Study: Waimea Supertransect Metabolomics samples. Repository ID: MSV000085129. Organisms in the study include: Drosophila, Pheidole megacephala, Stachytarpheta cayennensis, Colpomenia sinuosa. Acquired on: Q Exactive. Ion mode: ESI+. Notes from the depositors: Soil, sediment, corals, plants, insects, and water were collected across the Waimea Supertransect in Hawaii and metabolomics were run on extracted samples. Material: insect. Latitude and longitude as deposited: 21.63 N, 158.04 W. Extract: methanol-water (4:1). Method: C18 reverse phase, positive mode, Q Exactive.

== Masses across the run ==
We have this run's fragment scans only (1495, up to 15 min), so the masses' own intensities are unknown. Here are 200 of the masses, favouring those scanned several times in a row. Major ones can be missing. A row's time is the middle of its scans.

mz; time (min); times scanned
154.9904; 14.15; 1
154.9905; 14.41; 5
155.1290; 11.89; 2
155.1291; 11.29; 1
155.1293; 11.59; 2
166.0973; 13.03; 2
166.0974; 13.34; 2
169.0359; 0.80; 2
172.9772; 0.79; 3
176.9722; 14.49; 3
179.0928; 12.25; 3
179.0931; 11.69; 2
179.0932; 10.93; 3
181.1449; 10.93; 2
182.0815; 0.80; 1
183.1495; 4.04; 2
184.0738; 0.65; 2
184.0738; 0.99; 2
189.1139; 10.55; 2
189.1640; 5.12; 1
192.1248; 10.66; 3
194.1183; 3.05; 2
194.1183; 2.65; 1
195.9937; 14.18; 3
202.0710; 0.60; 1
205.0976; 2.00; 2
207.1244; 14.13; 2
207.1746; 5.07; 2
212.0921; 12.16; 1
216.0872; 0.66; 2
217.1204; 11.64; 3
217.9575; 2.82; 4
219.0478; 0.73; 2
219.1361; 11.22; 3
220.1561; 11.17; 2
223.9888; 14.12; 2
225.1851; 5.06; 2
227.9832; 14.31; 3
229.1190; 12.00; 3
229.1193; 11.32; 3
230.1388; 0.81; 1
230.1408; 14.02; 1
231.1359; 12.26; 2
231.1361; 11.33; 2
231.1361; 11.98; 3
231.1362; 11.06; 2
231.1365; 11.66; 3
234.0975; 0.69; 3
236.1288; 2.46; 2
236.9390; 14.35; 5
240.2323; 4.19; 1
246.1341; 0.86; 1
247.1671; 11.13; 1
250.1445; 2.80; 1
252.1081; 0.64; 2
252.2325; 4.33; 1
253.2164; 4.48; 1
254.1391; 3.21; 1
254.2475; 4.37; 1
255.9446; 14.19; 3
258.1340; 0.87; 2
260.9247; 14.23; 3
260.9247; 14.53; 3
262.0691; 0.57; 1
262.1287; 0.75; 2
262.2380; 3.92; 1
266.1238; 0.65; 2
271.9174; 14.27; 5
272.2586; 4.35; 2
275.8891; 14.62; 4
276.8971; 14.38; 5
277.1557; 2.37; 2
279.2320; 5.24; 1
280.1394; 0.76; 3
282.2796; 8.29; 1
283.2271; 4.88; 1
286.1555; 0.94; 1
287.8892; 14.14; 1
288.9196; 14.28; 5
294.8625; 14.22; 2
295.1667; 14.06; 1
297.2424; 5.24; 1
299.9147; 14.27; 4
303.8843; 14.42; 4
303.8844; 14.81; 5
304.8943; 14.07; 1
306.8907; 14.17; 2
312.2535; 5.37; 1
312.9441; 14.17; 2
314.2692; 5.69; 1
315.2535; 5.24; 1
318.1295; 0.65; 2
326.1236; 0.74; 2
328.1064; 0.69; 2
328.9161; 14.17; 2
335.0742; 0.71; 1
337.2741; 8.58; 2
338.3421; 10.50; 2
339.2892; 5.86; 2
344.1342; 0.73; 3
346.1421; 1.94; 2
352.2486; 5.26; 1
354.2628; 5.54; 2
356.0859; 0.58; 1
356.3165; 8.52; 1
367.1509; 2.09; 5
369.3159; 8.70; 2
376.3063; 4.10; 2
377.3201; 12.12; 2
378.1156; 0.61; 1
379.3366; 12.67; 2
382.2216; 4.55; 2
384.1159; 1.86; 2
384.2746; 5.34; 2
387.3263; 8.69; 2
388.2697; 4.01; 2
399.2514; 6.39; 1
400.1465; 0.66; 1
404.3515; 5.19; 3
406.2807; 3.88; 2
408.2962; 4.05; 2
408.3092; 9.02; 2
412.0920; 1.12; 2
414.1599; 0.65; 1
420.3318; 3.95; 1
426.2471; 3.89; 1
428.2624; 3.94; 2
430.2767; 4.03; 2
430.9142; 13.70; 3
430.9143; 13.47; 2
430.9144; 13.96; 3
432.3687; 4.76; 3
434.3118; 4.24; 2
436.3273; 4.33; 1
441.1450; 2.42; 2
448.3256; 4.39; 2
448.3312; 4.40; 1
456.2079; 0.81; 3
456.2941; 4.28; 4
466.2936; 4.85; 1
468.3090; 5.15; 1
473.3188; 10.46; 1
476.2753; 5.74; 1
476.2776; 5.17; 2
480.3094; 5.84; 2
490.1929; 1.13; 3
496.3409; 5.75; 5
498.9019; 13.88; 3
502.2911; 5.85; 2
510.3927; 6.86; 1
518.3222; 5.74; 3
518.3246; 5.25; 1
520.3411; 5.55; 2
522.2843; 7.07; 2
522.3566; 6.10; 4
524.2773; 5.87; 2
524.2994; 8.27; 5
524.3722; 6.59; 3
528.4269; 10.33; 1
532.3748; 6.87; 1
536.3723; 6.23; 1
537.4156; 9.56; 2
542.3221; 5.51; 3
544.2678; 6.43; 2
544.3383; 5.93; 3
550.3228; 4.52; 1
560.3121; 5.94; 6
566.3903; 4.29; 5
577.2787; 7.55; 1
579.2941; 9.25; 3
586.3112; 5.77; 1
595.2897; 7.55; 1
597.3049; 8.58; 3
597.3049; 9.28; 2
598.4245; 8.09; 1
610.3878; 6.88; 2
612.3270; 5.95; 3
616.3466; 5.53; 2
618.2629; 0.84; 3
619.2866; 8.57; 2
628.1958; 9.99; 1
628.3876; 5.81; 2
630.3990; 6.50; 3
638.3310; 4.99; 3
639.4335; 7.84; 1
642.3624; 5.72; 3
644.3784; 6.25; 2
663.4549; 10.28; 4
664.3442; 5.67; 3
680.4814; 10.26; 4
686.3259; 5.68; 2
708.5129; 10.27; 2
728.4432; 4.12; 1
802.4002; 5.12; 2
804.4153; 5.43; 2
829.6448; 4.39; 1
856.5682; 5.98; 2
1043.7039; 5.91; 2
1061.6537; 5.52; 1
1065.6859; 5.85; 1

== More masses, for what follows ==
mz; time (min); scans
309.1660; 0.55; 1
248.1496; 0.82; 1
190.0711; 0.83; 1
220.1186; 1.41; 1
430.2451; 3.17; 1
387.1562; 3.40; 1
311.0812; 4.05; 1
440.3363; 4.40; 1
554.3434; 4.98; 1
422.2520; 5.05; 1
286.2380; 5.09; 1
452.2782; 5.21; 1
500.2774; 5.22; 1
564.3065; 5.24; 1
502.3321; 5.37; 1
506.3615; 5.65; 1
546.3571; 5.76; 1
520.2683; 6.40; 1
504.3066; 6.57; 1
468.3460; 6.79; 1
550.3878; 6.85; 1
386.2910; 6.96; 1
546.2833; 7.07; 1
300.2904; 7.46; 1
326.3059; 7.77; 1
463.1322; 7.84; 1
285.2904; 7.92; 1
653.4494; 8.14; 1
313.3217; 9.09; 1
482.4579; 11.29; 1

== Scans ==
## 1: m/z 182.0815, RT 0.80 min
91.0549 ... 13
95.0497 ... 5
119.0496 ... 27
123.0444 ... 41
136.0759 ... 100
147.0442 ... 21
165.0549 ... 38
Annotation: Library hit: Tyrosine; C9H11NO3; [M+H]+; NC(Cc1ccc(O)cc1)C(=O)O. Belongs to Organic acids and derivatives / Carboxylic acids and derivatives.
Peak formulas, by exact mass:
  165.0549 C9H9O3+
  147.0442 C9H7O2+
  136.0759 C8H10NO+
  123.0444 C7H7O2+
  119.0496 C8H7O+
  95.0497 C6H7O+
  91.0549 C7H7+

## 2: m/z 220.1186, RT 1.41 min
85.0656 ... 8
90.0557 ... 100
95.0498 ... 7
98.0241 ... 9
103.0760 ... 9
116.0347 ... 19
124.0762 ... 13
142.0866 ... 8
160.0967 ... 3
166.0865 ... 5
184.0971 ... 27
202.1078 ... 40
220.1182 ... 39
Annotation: C9H17NO5, seen as [M+H]+. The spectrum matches pantothenic acid, CC(C)(CO)C(O)C(=O)NCCC(=O)O (MSI level 2). Regioisomers cannot be ruled out by MS2. Compound class: Organic oxygen compounds / Organooxygen compounds.
Peak formulas, by exact mass:
  220.1182 C9H18NO5+ (precursor)
  202.1078 C9H16NO4+
  184.0971 C9H14NO3+
  166.0865 C9H12NO2+
  160.0967 C7H14NO3+ from *CNC(=O)C(O)C(C)(C)CO
  142.0866 C7H12NO2+
  124.0762 C7H10NO+
  116.0347 C4H6NO3+ from *C(=O)NCCC(=O)O
  103.0760 C5H11O2+ from *C(O)C(C)(C)CO
  98.0241 C4H4NO2+
  95.0498 C6H7O+
  90.0557 C3H8NO2+
  85.0656 C5H9O+

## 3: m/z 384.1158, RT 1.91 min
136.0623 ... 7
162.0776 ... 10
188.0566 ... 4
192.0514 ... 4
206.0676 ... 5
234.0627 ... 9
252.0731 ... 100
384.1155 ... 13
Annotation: C14H17N5O8, seen as [M+H]+. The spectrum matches S-N6-succinyladenosine, c1(NC(CC(=O)O)C(=O)O)ncnc2c1ncn2C1OC(CO)C(O)C1O (MSI level 2). A positional isomer or stereoisomer could give the same spectrum.
Peak formulas, by exact mass:
  384.1155 C14H18N5O8+ (precursor)
  192.0514 C6H10NO6+
  136.0623 C5H6N5+ protonated adenine

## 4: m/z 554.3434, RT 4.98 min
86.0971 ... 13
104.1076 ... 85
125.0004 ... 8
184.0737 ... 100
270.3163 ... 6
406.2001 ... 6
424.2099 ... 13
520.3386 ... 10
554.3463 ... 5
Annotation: A weak lead: PC 18:0;O, C26H52NO9P, [M+H]+. Estimated probability 0.91.
Peak formulas, by exact mass:
  554.3463 C26H53NO9P+ (precursor)
  424.2099 C18H35NO8P+
  270.3163 C18H40N+
  184.0737 C5H15NO4P+
  125.0004 C2H6O4P+
  104.1076 C5H14NO+
  86.0971 C5H12N+

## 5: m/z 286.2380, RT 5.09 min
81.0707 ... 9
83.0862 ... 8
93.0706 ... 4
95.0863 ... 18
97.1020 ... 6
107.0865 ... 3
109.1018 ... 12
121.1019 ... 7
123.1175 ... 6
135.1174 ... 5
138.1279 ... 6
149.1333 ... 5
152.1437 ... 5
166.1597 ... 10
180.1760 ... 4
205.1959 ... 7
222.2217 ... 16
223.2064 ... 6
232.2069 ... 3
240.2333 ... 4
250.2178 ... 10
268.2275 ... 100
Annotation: [M+H]+ of C16H31NO3; a weak lead is Gly-C14:0, CCCCCCCCCCCCCC(=O)NCC(=O)O or something close to it. Estimated probability 0.54.
Peak formulas, by exact mass:
  268.2275 C16H30NO2+
  250.2178 C16H28NO+
  240.2333 C15H30NO+
  223.2064 C15H27O+
  205.1959 C15H25+
  166.1597 C11H20N+
  152.1437 C10H18N+
  149.1333 C11H17+
  138.1279 C9H16N+
  135.1174 C10H15+
  123.1175 C9H15+
  121.1019 C9H13+
  109.1018 C8H13+
  97.1020 C7H13+
  95.0863 C7H11+
  83.0862 C6H11+
  81.0707 C6H9+

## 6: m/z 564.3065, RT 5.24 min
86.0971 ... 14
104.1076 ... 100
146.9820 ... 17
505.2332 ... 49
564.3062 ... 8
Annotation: A weak lead: LPC 20:5, C28H48NO7P, [M+Na]+. Estimated probability 0.51.
Peak formulas, by exact mass:
  564.3062 C28H48NNaO7P+ (precursor)
  505.2332 C25H39NaO7P+
  146.9820 C2H5NaO4P+
  104.1076 C5H14NO+
  86.0971 C5H12N+

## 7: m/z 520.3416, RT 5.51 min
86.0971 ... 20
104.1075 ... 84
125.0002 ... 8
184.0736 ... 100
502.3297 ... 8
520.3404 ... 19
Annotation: [M+H]+ of LPC 18:2, C26H50NO7P (rule-based lipid annotation). The chain is known only by its carbons and double bonds.
Peak formulas, by exact mass:
  520.3404 C26H51NO7P+ (precursor)
  502.3297 C26H49NO6P+
  184.0736 C5H15NO4P+
  125.0002 C2H6O4P+
  104.1075 C5H14NO+
  86.0971 C5H12N+

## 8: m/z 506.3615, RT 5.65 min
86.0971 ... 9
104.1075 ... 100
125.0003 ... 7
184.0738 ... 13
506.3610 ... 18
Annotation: Probably LPC O-18:2, C26H52NO6P, as [M+H]+. Estimated probability 0.78.
Peak formulas, by exact mass:
  506.3610 C26H53NO6P+ (precursor)
  184.0738 C5H15NO4P+
  125.0003 C2H6O4P+
  104.1075 C5H14NO+
  86.0971 C5H12N+

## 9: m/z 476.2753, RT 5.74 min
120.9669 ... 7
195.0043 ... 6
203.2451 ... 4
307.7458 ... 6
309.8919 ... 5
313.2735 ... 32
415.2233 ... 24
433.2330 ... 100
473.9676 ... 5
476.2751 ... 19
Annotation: Lipid LPE 16:0 (C21H44NO7P, [M+Na]+), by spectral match. Branching and the place of the chain on the backbone are not determined. Compound class: lysophosphatidylethanolamine.
Peak formulas, by exact mass:
  476.2751 C21H44NNaO7P+ (precursor)
  433.2330 C19H39NaO7P+
  415.2233 C19H37NaO6P+
  195.0043 C3H9NaO6P+

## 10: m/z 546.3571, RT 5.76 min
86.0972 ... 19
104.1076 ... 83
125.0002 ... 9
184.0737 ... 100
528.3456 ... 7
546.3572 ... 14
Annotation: Level 3: LPC 20:3 | C28H52NO7P | [M+H]+. Double-bond position and branching are not determined.
Peak formulas, by exact mass:
  546.3572 C28H53NO7P+ (precursor)
  528.3456 C28H51NO6P+
  184.0737 C5H15NO4P+
  125.0002 C2H6O4P+
  104.1076 C5H14NO+
  86.0972 C5H12N+

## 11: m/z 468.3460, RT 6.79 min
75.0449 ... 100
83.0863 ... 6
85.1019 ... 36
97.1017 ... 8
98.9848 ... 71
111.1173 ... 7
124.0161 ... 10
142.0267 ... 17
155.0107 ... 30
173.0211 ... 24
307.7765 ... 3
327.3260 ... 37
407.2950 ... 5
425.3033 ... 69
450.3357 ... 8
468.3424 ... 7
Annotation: A weak lead: LPE O-18:0, C23H50NO6P, [M+H]+. Estimated probability 0.68.
Peak formulas, by exact mass:
  468.3424 C23H51NO6P+ (precursor)
  450.3357 C23H49NO5P+
  425.3033 C21H46O6P+
  407.2950 C21H44O5P+
  327.3260 C21H43O2+
  173.0211 C3H10O6P+
  155.0107 C3H8O5P+
  142.0267 C2H9NO4P+
  124.0161 C2H7NO3P+
  111.1173 C8H15+
  98.9848 H4O4P+
  97.1017 C7H13+
  85.1019 C6H13+
  83.0863 C6H11+
  75.0449 C3H7O2+

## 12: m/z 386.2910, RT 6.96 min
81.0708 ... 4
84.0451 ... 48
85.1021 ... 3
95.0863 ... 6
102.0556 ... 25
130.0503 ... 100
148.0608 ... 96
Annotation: C21H39NO5, [M+H]+, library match (level 2). SMILES CCCCCCCCCCCCCCCC(=O)NC(CCC(=O)O)C(=O)O Chain, branch and double-bond positions are not determined.
Peak formulas, by exact mass:
  148.0608 C5H10NO4+
  130.0503 C5H8NO3+
  102.0556 C4H8NO2+
  95.0863 C7H11+
  85.1021 C6H13+
  84.0451 C4H6NO+
  81.0708 C6H9+

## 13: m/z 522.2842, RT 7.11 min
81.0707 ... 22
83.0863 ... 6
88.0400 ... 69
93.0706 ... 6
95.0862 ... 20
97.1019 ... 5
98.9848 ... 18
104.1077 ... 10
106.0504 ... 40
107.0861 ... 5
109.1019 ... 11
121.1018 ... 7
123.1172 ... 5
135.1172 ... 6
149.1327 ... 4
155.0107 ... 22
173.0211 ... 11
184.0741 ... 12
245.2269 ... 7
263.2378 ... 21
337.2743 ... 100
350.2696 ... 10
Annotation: A weak lead: LPS 18:2, C24H44NO9P, [M+H]+. Estimated probability 0.67.
Peak formulas, by exact mass:
  350.2696 C21H36NO3+
  337.2743 C21H37O3+
  263.2378 C18H31O+
  245.2269 C18H29+
  184.0741 C5H15NO4P+
  173.0211 C3H10O6P+
  155.0107 C3H8O5P+
  149.1327 C11H17+
  135.1172 C10H15+
  123.1172 C9H15+
  121.1018 C9H13+
  109.1019 C8H13+
  107.0861 C8H11+
  106.0504 C3H8NO3+
  104.1077 C5H14NO+
  98.9848 H4O4P+
  97.1019 C7H13+
  95.0862 C7H11+
  93.0706 C7H9+
  88.0400 C3H6NO2+
  83.0863 C6H11+
  81.0707 C6H9+

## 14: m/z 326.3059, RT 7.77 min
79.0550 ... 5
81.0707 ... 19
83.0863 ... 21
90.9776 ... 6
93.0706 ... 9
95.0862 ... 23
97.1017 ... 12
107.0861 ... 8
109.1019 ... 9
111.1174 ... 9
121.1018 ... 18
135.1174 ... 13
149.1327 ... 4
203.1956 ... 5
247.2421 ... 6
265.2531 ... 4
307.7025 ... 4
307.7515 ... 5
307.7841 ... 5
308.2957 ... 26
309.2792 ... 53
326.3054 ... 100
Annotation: A weak lead: NAE 18:1, C20H39NO2, [M+H]+. Estimated probability 0.52.
Peak formulas, by exact mass:
  326.3054 C20H40NO2+ (precursor)
  309.2792 C20H37O2+
  308.2957 C20H38NO+
  265.2531 C18H33O+
  149.1327 C11H17+
  135.1174 C10H15+
  121.1018 C9H13+
  111.1174 C8H15+
  109.1019 C8H13+
  107.0861 C8H11+
  97.1017 C7H13+
  95.0862 C7H11+
  93.0706 C7H9+
  83.0863 C6H11+
  81.0707 C6H9+
  79.0550 C6H7+

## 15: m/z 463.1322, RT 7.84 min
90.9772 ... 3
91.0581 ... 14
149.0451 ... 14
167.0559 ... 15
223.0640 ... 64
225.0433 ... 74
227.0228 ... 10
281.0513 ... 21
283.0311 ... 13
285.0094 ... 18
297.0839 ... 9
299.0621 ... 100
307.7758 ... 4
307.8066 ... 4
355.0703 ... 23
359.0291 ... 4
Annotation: C23H25F3N2O5S, [M+H-2H2O]+, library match (level 2). SMILES CC1CN(c2ccc(OC(F)(F)F)cc2)CC(C)N1S(=O)(=O)c1cccc2c1CC(C(=O)O)C2.
Peak formulas, by exact mass:
  355.0703 C19H10F3N2O2+
  299.0621 C16H13NO3S+•
  283.0311 C15H9NO3S+•
  281.0513 C16H11NO2S+•
  91.0581 C4H11S+

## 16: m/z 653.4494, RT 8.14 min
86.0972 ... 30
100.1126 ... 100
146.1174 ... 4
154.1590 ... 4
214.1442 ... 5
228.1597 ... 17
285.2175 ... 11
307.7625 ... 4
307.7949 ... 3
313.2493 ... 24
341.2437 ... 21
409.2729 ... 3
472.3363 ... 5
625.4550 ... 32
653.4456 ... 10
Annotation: [M+H]+ of C34H60N4O8; a weak lead is Sporidesmolide II, CCC(C)C1N=C(O)C(C(C)C)OC(=O)C(CC(C)C)N(C)C(=O)C(C(C)C)N=C(O)C(C(C)C)OC(=O)C(CC(C)C)N=C1O or something close to it. Estimated probability 0.61. Likely class: Peptidomimetics.
Peak formulas, by exact mass:
  653.4456 C34H61N4O8+ (precursor)
  625.4550 C33H61N4O7+
  341.2437 C18H33N2O4+
  313.2493 C17H33N2O3+
  285.2175 C15H29N2O3+
  228.1597 C12H22NO3+
  214.1442 C11H20NO3+
  146.1174 C7H16NO2+
  100.1126 C6H14N+
  86.0972 C5H12N+

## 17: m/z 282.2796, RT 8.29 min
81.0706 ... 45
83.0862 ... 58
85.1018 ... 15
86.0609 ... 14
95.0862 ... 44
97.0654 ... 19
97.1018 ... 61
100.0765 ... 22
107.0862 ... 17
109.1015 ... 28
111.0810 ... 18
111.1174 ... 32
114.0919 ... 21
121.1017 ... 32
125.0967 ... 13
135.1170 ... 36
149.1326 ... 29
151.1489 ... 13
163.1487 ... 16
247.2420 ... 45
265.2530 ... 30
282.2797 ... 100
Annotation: A weak lead: FA 18:1 amide, C18H35NO, [M+H]+. Estimated probability 0.52.
Peak formulas, by exact mass:
  282.2797 C18H36NO+ (precursor)
  265.2530 C18H33O+
  151.1489 C11H19+
  149.1326 C11H17+
  135.1170 C10H15+
  125.0967 C8H13O+
  121.1017 C9H13+
  114.0919 C6H12NO+
  111.1174 C8H15+
  111.0810 C7H11O+
  109.1015 C8H13+
  107.0862 C8H11+
  100.0765 C5H10NO+
  97.1018 C7H13+
  97.0654 C6H9O+
  95.0862 C7H11+
  86.0609 C4H8NO+
  85.1018 C6H13+
  83.0862 C6H11+
  81.0706 C6H9+

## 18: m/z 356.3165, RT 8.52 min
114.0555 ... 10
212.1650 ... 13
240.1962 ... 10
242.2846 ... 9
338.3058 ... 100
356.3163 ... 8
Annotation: [M+H]+ of C21H41NO3; a weak lead is 4-[hexadecyl(methyl)amino]-4-oxobutanoic acid, CCCCCCCCCCCCCCCCN(C)C(=O)CCC(=O)O or something close to it. Estimated probability 0.65. Likely class: Fatty Acyls.
Peak formulas, by exact mass:
  356.3163 C21H42NO3+ (precursor)
  338.3058 C21H40NO2+
  242.2846 C16H36N+
  240.1962 C14H26NO2+
  212.1650 C12H22NO2+
  114.0555 C5H8NO2+

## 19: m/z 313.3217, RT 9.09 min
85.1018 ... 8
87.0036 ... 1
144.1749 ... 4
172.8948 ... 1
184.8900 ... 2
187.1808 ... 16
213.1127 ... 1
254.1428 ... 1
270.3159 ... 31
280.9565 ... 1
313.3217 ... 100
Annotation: [M+H]+ of C19H40N2O; a weak lead is octadecylurea, CCCCCCCCCCCCCCCCCCNC(N)=O or something close to it. Estimated probability 0.59.
Peak formulas, by exact mass:
  313.3217 C19H41N2O+ (precursor)
  270.3159 C18H40N+
  187.1808 C10H23N2O+
  144.1749 C9H22N+
  85.1018 C6H13+

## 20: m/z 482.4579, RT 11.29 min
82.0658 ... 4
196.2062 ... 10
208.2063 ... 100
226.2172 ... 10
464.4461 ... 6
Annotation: A weak lead: Cer 30:1;O2, C30H59NO3, [M+H]+. Estimated probability 0.69.
Peak formulas, by exact mass:
  226.2172 C14H28NO+
  208.2063 C14H26N+
  196.2062 C13H26N+
  82.0658 C5H8N+

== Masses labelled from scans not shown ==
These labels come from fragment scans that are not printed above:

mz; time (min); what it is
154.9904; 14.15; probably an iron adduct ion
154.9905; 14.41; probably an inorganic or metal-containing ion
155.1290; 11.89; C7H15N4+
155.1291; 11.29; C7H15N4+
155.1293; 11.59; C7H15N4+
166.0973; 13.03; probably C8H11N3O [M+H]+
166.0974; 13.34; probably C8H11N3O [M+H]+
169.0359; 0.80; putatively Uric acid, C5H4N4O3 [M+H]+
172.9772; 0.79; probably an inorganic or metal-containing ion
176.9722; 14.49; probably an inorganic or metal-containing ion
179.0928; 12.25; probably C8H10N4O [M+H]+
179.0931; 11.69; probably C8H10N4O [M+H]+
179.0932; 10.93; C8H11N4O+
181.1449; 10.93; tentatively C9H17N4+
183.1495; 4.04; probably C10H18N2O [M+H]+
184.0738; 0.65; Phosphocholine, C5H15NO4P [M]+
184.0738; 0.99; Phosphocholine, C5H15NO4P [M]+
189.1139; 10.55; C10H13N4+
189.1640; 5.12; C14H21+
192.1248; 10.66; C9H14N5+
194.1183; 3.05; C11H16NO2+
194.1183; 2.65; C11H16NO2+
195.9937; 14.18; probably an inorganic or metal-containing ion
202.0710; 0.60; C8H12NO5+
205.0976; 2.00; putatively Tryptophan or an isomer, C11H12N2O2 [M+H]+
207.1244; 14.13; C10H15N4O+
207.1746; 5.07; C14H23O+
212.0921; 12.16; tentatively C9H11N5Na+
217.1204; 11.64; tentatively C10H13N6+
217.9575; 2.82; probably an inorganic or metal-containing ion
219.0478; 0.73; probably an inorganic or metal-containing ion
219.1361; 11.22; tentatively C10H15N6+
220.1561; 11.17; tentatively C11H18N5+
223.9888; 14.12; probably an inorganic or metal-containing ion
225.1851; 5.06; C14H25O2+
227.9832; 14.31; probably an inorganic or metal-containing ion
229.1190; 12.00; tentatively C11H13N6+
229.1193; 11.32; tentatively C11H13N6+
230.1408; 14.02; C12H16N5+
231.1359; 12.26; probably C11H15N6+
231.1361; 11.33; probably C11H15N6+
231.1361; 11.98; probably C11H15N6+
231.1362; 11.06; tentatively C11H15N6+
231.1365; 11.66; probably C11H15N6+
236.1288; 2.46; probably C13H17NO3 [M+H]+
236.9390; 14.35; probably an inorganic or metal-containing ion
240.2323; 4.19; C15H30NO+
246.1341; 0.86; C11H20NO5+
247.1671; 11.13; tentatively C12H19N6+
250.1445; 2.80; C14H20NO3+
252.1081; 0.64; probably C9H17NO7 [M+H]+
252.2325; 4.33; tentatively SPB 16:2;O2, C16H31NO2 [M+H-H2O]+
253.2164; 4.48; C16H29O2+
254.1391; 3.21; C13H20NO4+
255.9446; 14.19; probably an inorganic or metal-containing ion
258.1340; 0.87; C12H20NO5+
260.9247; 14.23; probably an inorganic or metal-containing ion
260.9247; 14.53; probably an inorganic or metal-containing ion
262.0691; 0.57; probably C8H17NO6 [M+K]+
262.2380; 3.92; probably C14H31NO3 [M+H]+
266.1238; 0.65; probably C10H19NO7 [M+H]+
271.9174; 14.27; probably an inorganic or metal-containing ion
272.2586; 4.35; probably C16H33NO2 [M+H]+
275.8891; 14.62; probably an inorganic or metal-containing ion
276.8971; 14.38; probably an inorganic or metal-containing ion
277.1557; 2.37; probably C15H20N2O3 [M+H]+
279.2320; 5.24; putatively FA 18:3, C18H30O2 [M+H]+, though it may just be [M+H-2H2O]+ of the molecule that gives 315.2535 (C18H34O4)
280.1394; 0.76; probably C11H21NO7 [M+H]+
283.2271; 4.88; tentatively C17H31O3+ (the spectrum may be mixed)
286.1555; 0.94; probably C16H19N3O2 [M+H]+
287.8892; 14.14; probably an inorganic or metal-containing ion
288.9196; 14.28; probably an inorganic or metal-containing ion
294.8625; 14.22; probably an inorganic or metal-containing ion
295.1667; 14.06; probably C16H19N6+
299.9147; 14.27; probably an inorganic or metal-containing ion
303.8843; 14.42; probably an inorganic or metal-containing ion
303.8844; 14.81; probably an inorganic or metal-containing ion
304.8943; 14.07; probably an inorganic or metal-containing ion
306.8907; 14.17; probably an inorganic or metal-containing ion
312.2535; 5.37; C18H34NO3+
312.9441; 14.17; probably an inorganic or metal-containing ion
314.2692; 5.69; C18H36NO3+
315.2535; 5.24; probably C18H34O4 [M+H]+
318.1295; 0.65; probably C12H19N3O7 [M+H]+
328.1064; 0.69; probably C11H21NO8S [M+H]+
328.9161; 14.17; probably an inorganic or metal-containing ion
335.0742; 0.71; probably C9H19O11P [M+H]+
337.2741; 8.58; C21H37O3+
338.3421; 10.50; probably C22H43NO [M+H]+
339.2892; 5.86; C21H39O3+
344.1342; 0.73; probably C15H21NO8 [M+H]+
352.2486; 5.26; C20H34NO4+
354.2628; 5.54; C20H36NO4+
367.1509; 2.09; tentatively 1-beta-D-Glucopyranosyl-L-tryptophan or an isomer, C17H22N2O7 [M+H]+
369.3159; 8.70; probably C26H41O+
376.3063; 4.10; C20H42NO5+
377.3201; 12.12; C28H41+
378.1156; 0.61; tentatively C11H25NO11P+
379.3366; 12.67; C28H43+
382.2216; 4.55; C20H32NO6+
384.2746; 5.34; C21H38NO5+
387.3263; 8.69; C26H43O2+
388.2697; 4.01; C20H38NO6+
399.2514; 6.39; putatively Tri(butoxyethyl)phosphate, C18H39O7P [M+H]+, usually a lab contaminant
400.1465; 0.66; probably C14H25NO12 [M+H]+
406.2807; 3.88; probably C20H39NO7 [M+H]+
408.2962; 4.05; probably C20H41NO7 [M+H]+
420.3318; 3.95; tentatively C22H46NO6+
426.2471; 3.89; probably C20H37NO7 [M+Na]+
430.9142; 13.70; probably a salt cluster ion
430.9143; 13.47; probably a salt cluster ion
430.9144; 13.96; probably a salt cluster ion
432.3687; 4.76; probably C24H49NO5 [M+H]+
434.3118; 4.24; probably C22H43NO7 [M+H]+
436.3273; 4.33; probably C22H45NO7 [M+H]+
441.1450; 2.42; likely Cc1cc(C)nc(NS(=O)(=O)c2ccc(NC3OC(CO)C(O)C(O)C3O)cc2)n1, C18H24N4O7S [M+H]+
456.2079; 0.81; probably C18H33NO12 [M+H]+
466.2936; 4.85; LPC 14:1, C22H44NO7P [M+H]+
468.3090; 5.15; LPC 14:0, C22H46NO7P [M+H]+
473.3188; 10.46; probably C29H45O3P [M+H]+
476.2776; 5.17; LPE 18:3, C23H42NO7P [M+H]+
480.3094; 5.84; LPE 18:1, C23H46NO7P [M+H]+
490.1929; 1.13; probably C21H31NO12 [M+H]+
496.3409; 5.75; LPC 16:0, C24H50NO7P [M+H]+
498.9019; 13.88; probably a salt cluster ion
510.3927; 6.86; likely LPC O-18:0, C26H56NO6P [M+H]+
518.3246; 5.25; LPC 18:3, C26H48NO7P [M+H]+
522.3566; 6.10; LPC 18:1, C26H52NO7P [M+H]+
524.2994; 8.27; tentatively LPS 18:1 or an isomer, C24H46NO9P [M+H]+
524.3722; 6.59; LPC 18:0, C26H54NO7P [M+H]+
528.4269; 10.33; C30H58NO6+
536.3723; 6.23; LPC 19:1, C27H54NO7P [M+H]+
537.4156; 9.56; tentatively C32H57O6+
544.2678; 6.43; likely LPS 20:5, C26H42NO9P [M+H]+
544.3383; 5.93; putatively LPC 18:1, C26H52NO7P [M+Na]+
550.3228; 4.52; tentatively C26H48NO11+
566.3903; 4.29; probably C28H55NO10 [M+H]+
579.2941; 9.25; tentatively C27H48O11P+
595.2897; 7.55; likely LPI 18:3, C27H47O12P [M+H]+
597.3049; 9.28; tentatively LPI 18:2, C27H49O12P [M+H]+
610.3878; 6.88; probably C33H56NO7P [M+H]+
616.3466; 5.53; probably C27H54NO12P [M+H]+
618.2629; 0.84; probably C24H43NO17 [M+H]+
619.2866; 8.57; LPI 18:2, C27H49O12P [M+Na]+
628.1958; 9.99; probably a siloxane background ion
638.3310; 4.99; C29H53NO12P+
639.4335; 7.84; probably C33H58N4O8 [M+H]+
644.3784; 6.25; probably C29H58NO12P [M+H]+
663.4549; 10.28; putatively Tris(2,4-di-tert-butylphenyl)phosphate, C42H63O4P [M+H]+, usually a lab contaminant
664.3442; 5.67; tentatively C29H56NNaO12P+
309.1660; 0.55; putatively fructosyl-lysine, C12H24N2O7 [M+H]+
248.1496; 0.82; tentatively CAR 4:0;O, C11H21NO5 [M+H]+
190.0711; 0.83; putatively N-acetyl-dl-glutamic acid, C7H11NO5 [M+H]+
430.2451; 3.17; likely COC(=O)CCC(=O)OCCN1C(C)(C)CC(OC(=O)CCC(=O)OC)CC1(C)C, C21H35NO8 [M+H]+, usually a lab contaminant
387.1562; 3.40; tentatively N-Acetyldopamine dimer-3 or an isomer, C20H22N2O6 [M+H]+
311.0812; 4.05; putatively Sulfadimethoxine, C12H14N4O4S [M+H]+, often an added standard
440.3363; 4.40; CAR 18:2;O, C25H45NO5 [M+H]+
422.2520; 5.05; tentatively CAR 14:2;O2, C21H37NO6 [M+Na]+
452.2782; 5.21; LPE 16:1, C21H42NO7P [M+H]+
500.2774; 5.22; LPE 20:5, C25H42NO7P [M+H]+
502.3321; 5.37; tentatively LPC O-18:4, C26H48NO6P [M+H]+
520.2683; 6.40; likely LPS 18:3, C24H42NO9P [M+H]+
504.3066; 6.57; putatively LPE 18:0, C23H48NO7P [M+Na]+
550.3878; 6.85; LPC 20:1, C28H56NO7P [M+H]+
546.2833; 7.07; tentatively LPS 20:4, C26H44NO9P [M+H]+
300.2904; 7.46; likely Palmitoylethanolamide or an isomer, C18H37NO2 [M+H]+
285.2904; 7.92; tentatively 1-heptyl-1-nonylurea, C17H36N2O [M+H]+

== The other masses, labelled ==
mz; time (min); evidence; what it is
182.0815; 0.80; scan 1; putatively Tyrosine, C9H11NO3 [M+H]+
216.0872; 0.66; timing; probably [M+H-2H2O]+ of the molecule that gives 252.1081 (C9H17NO7)
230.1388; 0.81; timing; probably [M+H-H2O]+ of the molecule that gives 248.1496 (tentatively CAR 4:0;O)
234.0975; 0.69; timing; probably [M+H-H2O]+ of the molecule that gives 252.1081 (C9H17NO7)
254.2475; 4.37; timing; probably [M+H-H2O]+ of the molecule that gives 272.2586 (C16H33NO2)
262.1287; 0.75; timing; probably [M+H-H2O]+ of the molecule that gives 280.1394 (C11H21NO7)
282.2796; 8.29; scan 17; tentatively FA 18:1 amide, C18H35NO [M+H]+, usually a lab contaminant
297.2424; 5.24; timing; probably [M+H-H2O]+ of the molecule that gives 315.2535 (C18H34O4)
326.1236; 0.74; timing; probably [M+H-H2O]+ of the molecule that gives 344.1342 (C15H21NO8)
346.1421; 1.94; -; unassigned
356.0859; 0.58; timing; probably [M+K]+ of the molecule that gives 318.1295 (C12H19N3O7)
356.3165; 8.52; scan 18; tentatively 4-[hexadecyl(methyl)amino]-4-oxobutanoic acid or an isomer, C21H41NO3 [M+H]+
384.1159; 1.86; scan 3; putatively S-N6-succinyladenosine, C14H17N5O8 [M+H]+
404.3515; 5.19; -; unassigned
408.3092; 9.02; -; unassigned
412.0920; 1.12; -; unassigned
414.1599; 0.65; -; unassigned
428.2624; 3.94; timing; probably [M+Na]+ of the molecule that gives 406.2807 (C20H39NO7)
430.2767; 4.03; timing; probably [M+Na]+ of the molecule that gives 408.2962 (C20H41NO7)
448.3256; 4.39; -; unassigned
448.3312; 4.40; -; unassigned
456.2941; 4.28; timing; probably [M+Na]+ of the molecule that gives 434.3118 (C22H43NO7)
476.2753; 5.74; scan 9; putatively LPE 16:0, C21H44NO7P [M+Na]+
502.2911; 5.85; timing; probably [M+Na]+ of the molecule that gives 480.3094 (LPE 18:1)
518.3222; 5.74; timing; probably [M+Na]+ of the molecule that gives 496.3409 (LPC 16:0)
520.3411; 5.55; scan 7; LPC 18:2, C26H50NO7P [M+H]+
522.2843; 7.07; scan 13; tentatively LPS 18:2, C24H44NO9P [M+H]+
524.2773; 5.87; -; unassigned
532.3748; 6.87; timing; probably [M+Na]+ of the molecule that gives 510.3927 (likely LPC O-18:0)
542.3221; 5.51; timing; probably [M+Na]+ of the molecule that gives 520.3411 (LPC 18:2)
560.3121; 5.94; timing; probably [M+K]+ of the molecule that gives 544.3383 (putatively LPC 18:1)
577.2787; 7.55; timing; probably [M+H-H2O]+ of the molecule that gives 595.2897 (likely LPI 18:3)
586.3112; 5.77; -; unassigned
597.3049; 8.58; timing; probably [M+H]+ of the molecule that gives 619.2866 (LPI 18:2)
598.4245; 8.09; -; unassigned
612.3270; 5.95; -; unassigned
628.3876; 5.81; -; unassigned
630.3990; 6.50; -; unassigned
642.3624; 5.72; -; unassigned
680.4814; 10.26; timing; probably [M+NH4]+ of the molecule that gives 663.4549 (putatively Tris(2,4-di-tert-butylphenyl)phosphate), usually a lab contaminant
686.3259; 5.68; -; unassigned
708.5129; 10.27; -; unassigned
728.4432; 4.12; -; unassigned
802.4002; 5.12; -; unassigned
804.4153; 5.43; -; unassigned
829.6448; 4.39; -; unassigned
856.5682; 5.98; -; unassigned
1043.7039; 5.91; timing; probably [2M+H]+ of the molecule that gives 544.3383 (putatively LPC 18:1)
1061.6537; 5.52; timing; probably [2M+Na]+ of the molecule that gives 520.3411 (LPC 18:2)
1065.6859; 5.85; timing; probably [2M+Na]+ of the molecule that gives 544.3383 (putatively LPC 18:1)
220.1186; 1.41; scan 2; putatively pantothenic acid, C9H17NO5 [M+H]+
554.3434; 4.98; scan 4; tentatively PC 18:0;O, C26H52NO9P [M+H]+
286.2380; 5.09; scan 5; tentatively Gly-C14:0 or an isomer, C16H31NO3 [M+H]+
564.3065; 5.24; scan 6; tentatively LPC 20:5, C28H48NO7P [M+Na]+
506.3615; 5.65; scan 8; likely LPC O-18:2, C26H52NO6P [M+H]+
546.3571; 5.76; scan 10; LPC 20:3, C28H52NO7P [M+H]+
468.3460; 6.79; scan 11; tentatively LPE O-18:0, C23H50NO6P [M+H]+
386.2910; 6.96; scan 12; putatively CCCCCCCCCCCCCCCC(=O)NC(CCC(=O)O)C(=O)O or an isomer, C21H39NO5 [M+H]+
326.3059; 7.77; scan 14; tentatively NAE 18:1, C20H39NO2 [M+H]+
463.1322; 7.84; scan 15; putatively CC1CN(c2ccc(OC(F)(F)F)cc2)CC(C)N1S(=O)(=O)c1cccc2c1CC(C(=O)O)C2, C23H25F3N2O5S [M+H-2H2O]+
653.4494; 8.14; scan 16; tentatively Sporidesmolide II or an isomer, C34H60N4O8 [M+H]+
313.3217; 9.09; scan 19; tentatively octadecylurea or an isomer, C19H40N2O [M+H]+, usually a lab contaminant
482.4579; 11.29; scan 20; tentatively Cer 30:1;O2, C30H59NO3 [M+H]+

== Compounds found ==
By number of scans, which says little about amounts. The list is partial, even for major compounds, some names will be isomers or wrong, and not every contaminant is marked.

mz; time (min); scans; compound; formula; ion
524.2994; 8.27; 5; tentatively LPS 18:1 or an isomer; C24H46NO9P; [M+H]+
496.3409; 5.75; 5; LPC 16:0; C24H50NO7P; [M+H]+
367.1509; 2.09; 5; tentatively 1-beta-D-Glucopyranosyl-L-tryptophan or an isomer; C17H22N2O7; [M+H]+
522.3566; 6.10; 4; LPC 18:1; C26H52NO7P; [M+H]+
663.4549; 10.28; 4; putatively Tris(2,4-di-tert-butylphenyl)phosphate, usually a lab contaminant; C42H63O4P; [M+H]+
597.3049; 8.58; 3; LPI 18:2; C27H49O12P; probably [M+H]+
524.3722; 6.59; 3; LPC 18:0; C26H54NO7P; [M+H]+
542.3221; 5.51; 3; LPC 18:2; C26H50NO7P; probably [M+Na]+
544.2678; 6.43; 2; likely LPS 20:5; C26H42NO9P; [M+H]+
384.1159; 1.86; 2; putatively S-N6-succinyladenosine; C14H17N5O8; [M+H]+
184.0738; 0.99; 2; Phosphocholine; C5H15NO4P; [M]+
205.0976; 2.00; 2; putatively Tryptophan or an isomer; C11H12N2O2; [M+H]+
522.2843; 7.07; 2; tentatively LPS 18:2; C24H44NO9P; [M+H]+
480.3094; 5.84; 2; LPE 18:1; C23H46NO7P; [M+H]+
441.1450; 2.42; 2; likely Cc1cc(C)nc(NS(=O)(=O)c2ccc(NC3OC(CO)C(O)C(O)C3O)cc2)n1; C18H24N4O7S; [M+H]+
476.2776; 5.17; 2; LPE 18:3; C23H42NO7P; [M+H]+
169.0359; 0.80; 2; putatively Uric acid; C5H4N4O3; [M+H]+
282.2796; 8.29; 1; tentatively FA 18:1 amide, usually a lab contaminant; C18H35NO; [M+H]+
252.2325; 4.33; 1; tentatively SPB 16:2;O2; C16H31NO2; [M+H-H2O]+
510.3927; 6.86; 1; likely LPC O-18:0; C26H56NO6P; [M+H]+
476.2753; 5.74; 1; putatively LPE 16:0; C21H44NO7P; [M+Na]+
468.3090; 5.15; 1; LPC 14:0; C22H46NO7P; [M+H]+
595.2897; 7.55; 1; likely LPI 18:3; C27H47O12P; [M+H]+
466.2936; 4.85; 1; LPC 14:1; C22H44NO7P; [M+H]+
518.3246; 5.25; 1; LPC 18:3; C26H48NO7P; [M+H]+
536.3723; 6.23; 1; LPC 19:1; C27H54NO7P; [M+H]+
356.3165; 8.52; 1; tentatively 4-[hexadecyl(methyl)amino]-4-oxobutanoic acid or an isomer; C21H41NO3; [M+H]+
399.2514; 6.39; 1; putatively Tri(butoxyethyl)phosphate, usually a lab contaminant; C18H39O7P; [M+H]+
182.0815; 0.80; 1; putatively Tyrosine; C9H11NO3; [M+H]+
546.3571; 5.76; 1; LPC 20:3; C28H52NO7P; [M+H]+
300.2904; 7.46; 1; likely Palmitoylethanolamide or an isomer; C18H37NO2; [M+H]+
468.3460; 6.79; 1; tentatively LPE O-18:0; C23H50NO6P; [M+H]+
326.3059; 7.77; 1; tentatively NAE 18:1; C20H39NO2; [M+H]+
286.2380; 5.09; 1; tentatively Gly-C14:0 or an isomer; C16H31NO3; [M+H]+
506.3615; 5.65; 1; likely LPC O-18:2; C26H52NO6P; [M+H]+
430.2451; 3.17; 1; likely COC(=O)CCC(=O)OCCN1C(C)(C)CC(OC(=O)CCC(=O)OC)CC1(C)C, usually a lab contaminant; C21H35NO8; [M+H]+
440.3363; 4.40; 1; CAR 18:2;O; C25H45NO5; [M+H]+
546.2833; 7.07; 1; tentatively LPS 20:4; C26H44NO9P; [M+H]+
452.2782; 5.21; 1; LPE 16:1; C21H42NO7P; [M+H]+
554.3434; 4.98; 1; tentatively PC 18:0;O; C26H52NO9P; [M+H]+
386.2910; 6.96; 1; putatively CCCCCCCCCCCCCCCC(=O)NC(CCC(=O)O)C(=O)O or an isomer; C21H39NO5; [M+H]+
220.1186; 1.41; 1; putatively pantothenic acid; C9H17NO5; [M+H]+
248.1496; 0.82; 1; tentatively CAR 4:0;O; C11H21NO5; [M+H]+
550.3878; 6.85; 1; LPC 20:1; C28H56NO7P; [M+H]+
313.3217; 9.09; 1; tentatively octadecylurea or an isomer, usually a lab contaminant; C19H40N2O; [M+H]+
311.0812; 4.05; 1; putatively Sulfadimethoxine, often an added standard; C12H14N4O4S; [M+H]+
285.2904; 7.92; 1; tentatively 1-heptyl-1-nonylurea; C17H36N2O; [M+H]+
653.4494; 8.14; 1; tentatively Sporidesmolide II or an isomer; C34H60N4O8; [M+H]+
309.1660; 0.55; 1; putatively fructosyl-lysine; C12H24N2O7; [M+H]+
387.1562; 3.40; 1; tentatively N-Acetyldopamine dimer-3 or an isomer; C20H22N2O6; [M+H]+
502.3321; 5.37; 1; tentatively LPC O-18:4; C26H48NO6P; [M+H]+
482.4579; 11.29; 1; tentatively Cer 30:1;O2; C30H59NO3; [M+H]+
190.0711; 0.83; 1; putatively N-acetyl-dl-glutamic acid; C7H11NO5; [M+H]+
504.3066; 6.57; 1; putatively LPE 18:0; C23H48NO7P; [M+Na]+
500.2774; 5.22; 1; LPE 20:5; C25H42NO7P; [M+H]+
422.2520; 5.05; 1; tentatively CAR 14:2;O2; C21H37NO6; [M+Na]+
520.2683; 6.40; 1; likely LPS 18:3; C24H42NO9P; [M+H]+
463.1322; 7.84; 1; putatively CC1CN(c2ccc(OC(F)(F)F)cc2)CC(C)N1S(=O)(=O)c1cccc2c1CC(C(=O)O)C2; C23H25F3N2O5S; [M+H-2H2O]+
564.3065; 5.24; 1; tentatively LPC 20:5; C28H48NO7P; [M+Na]+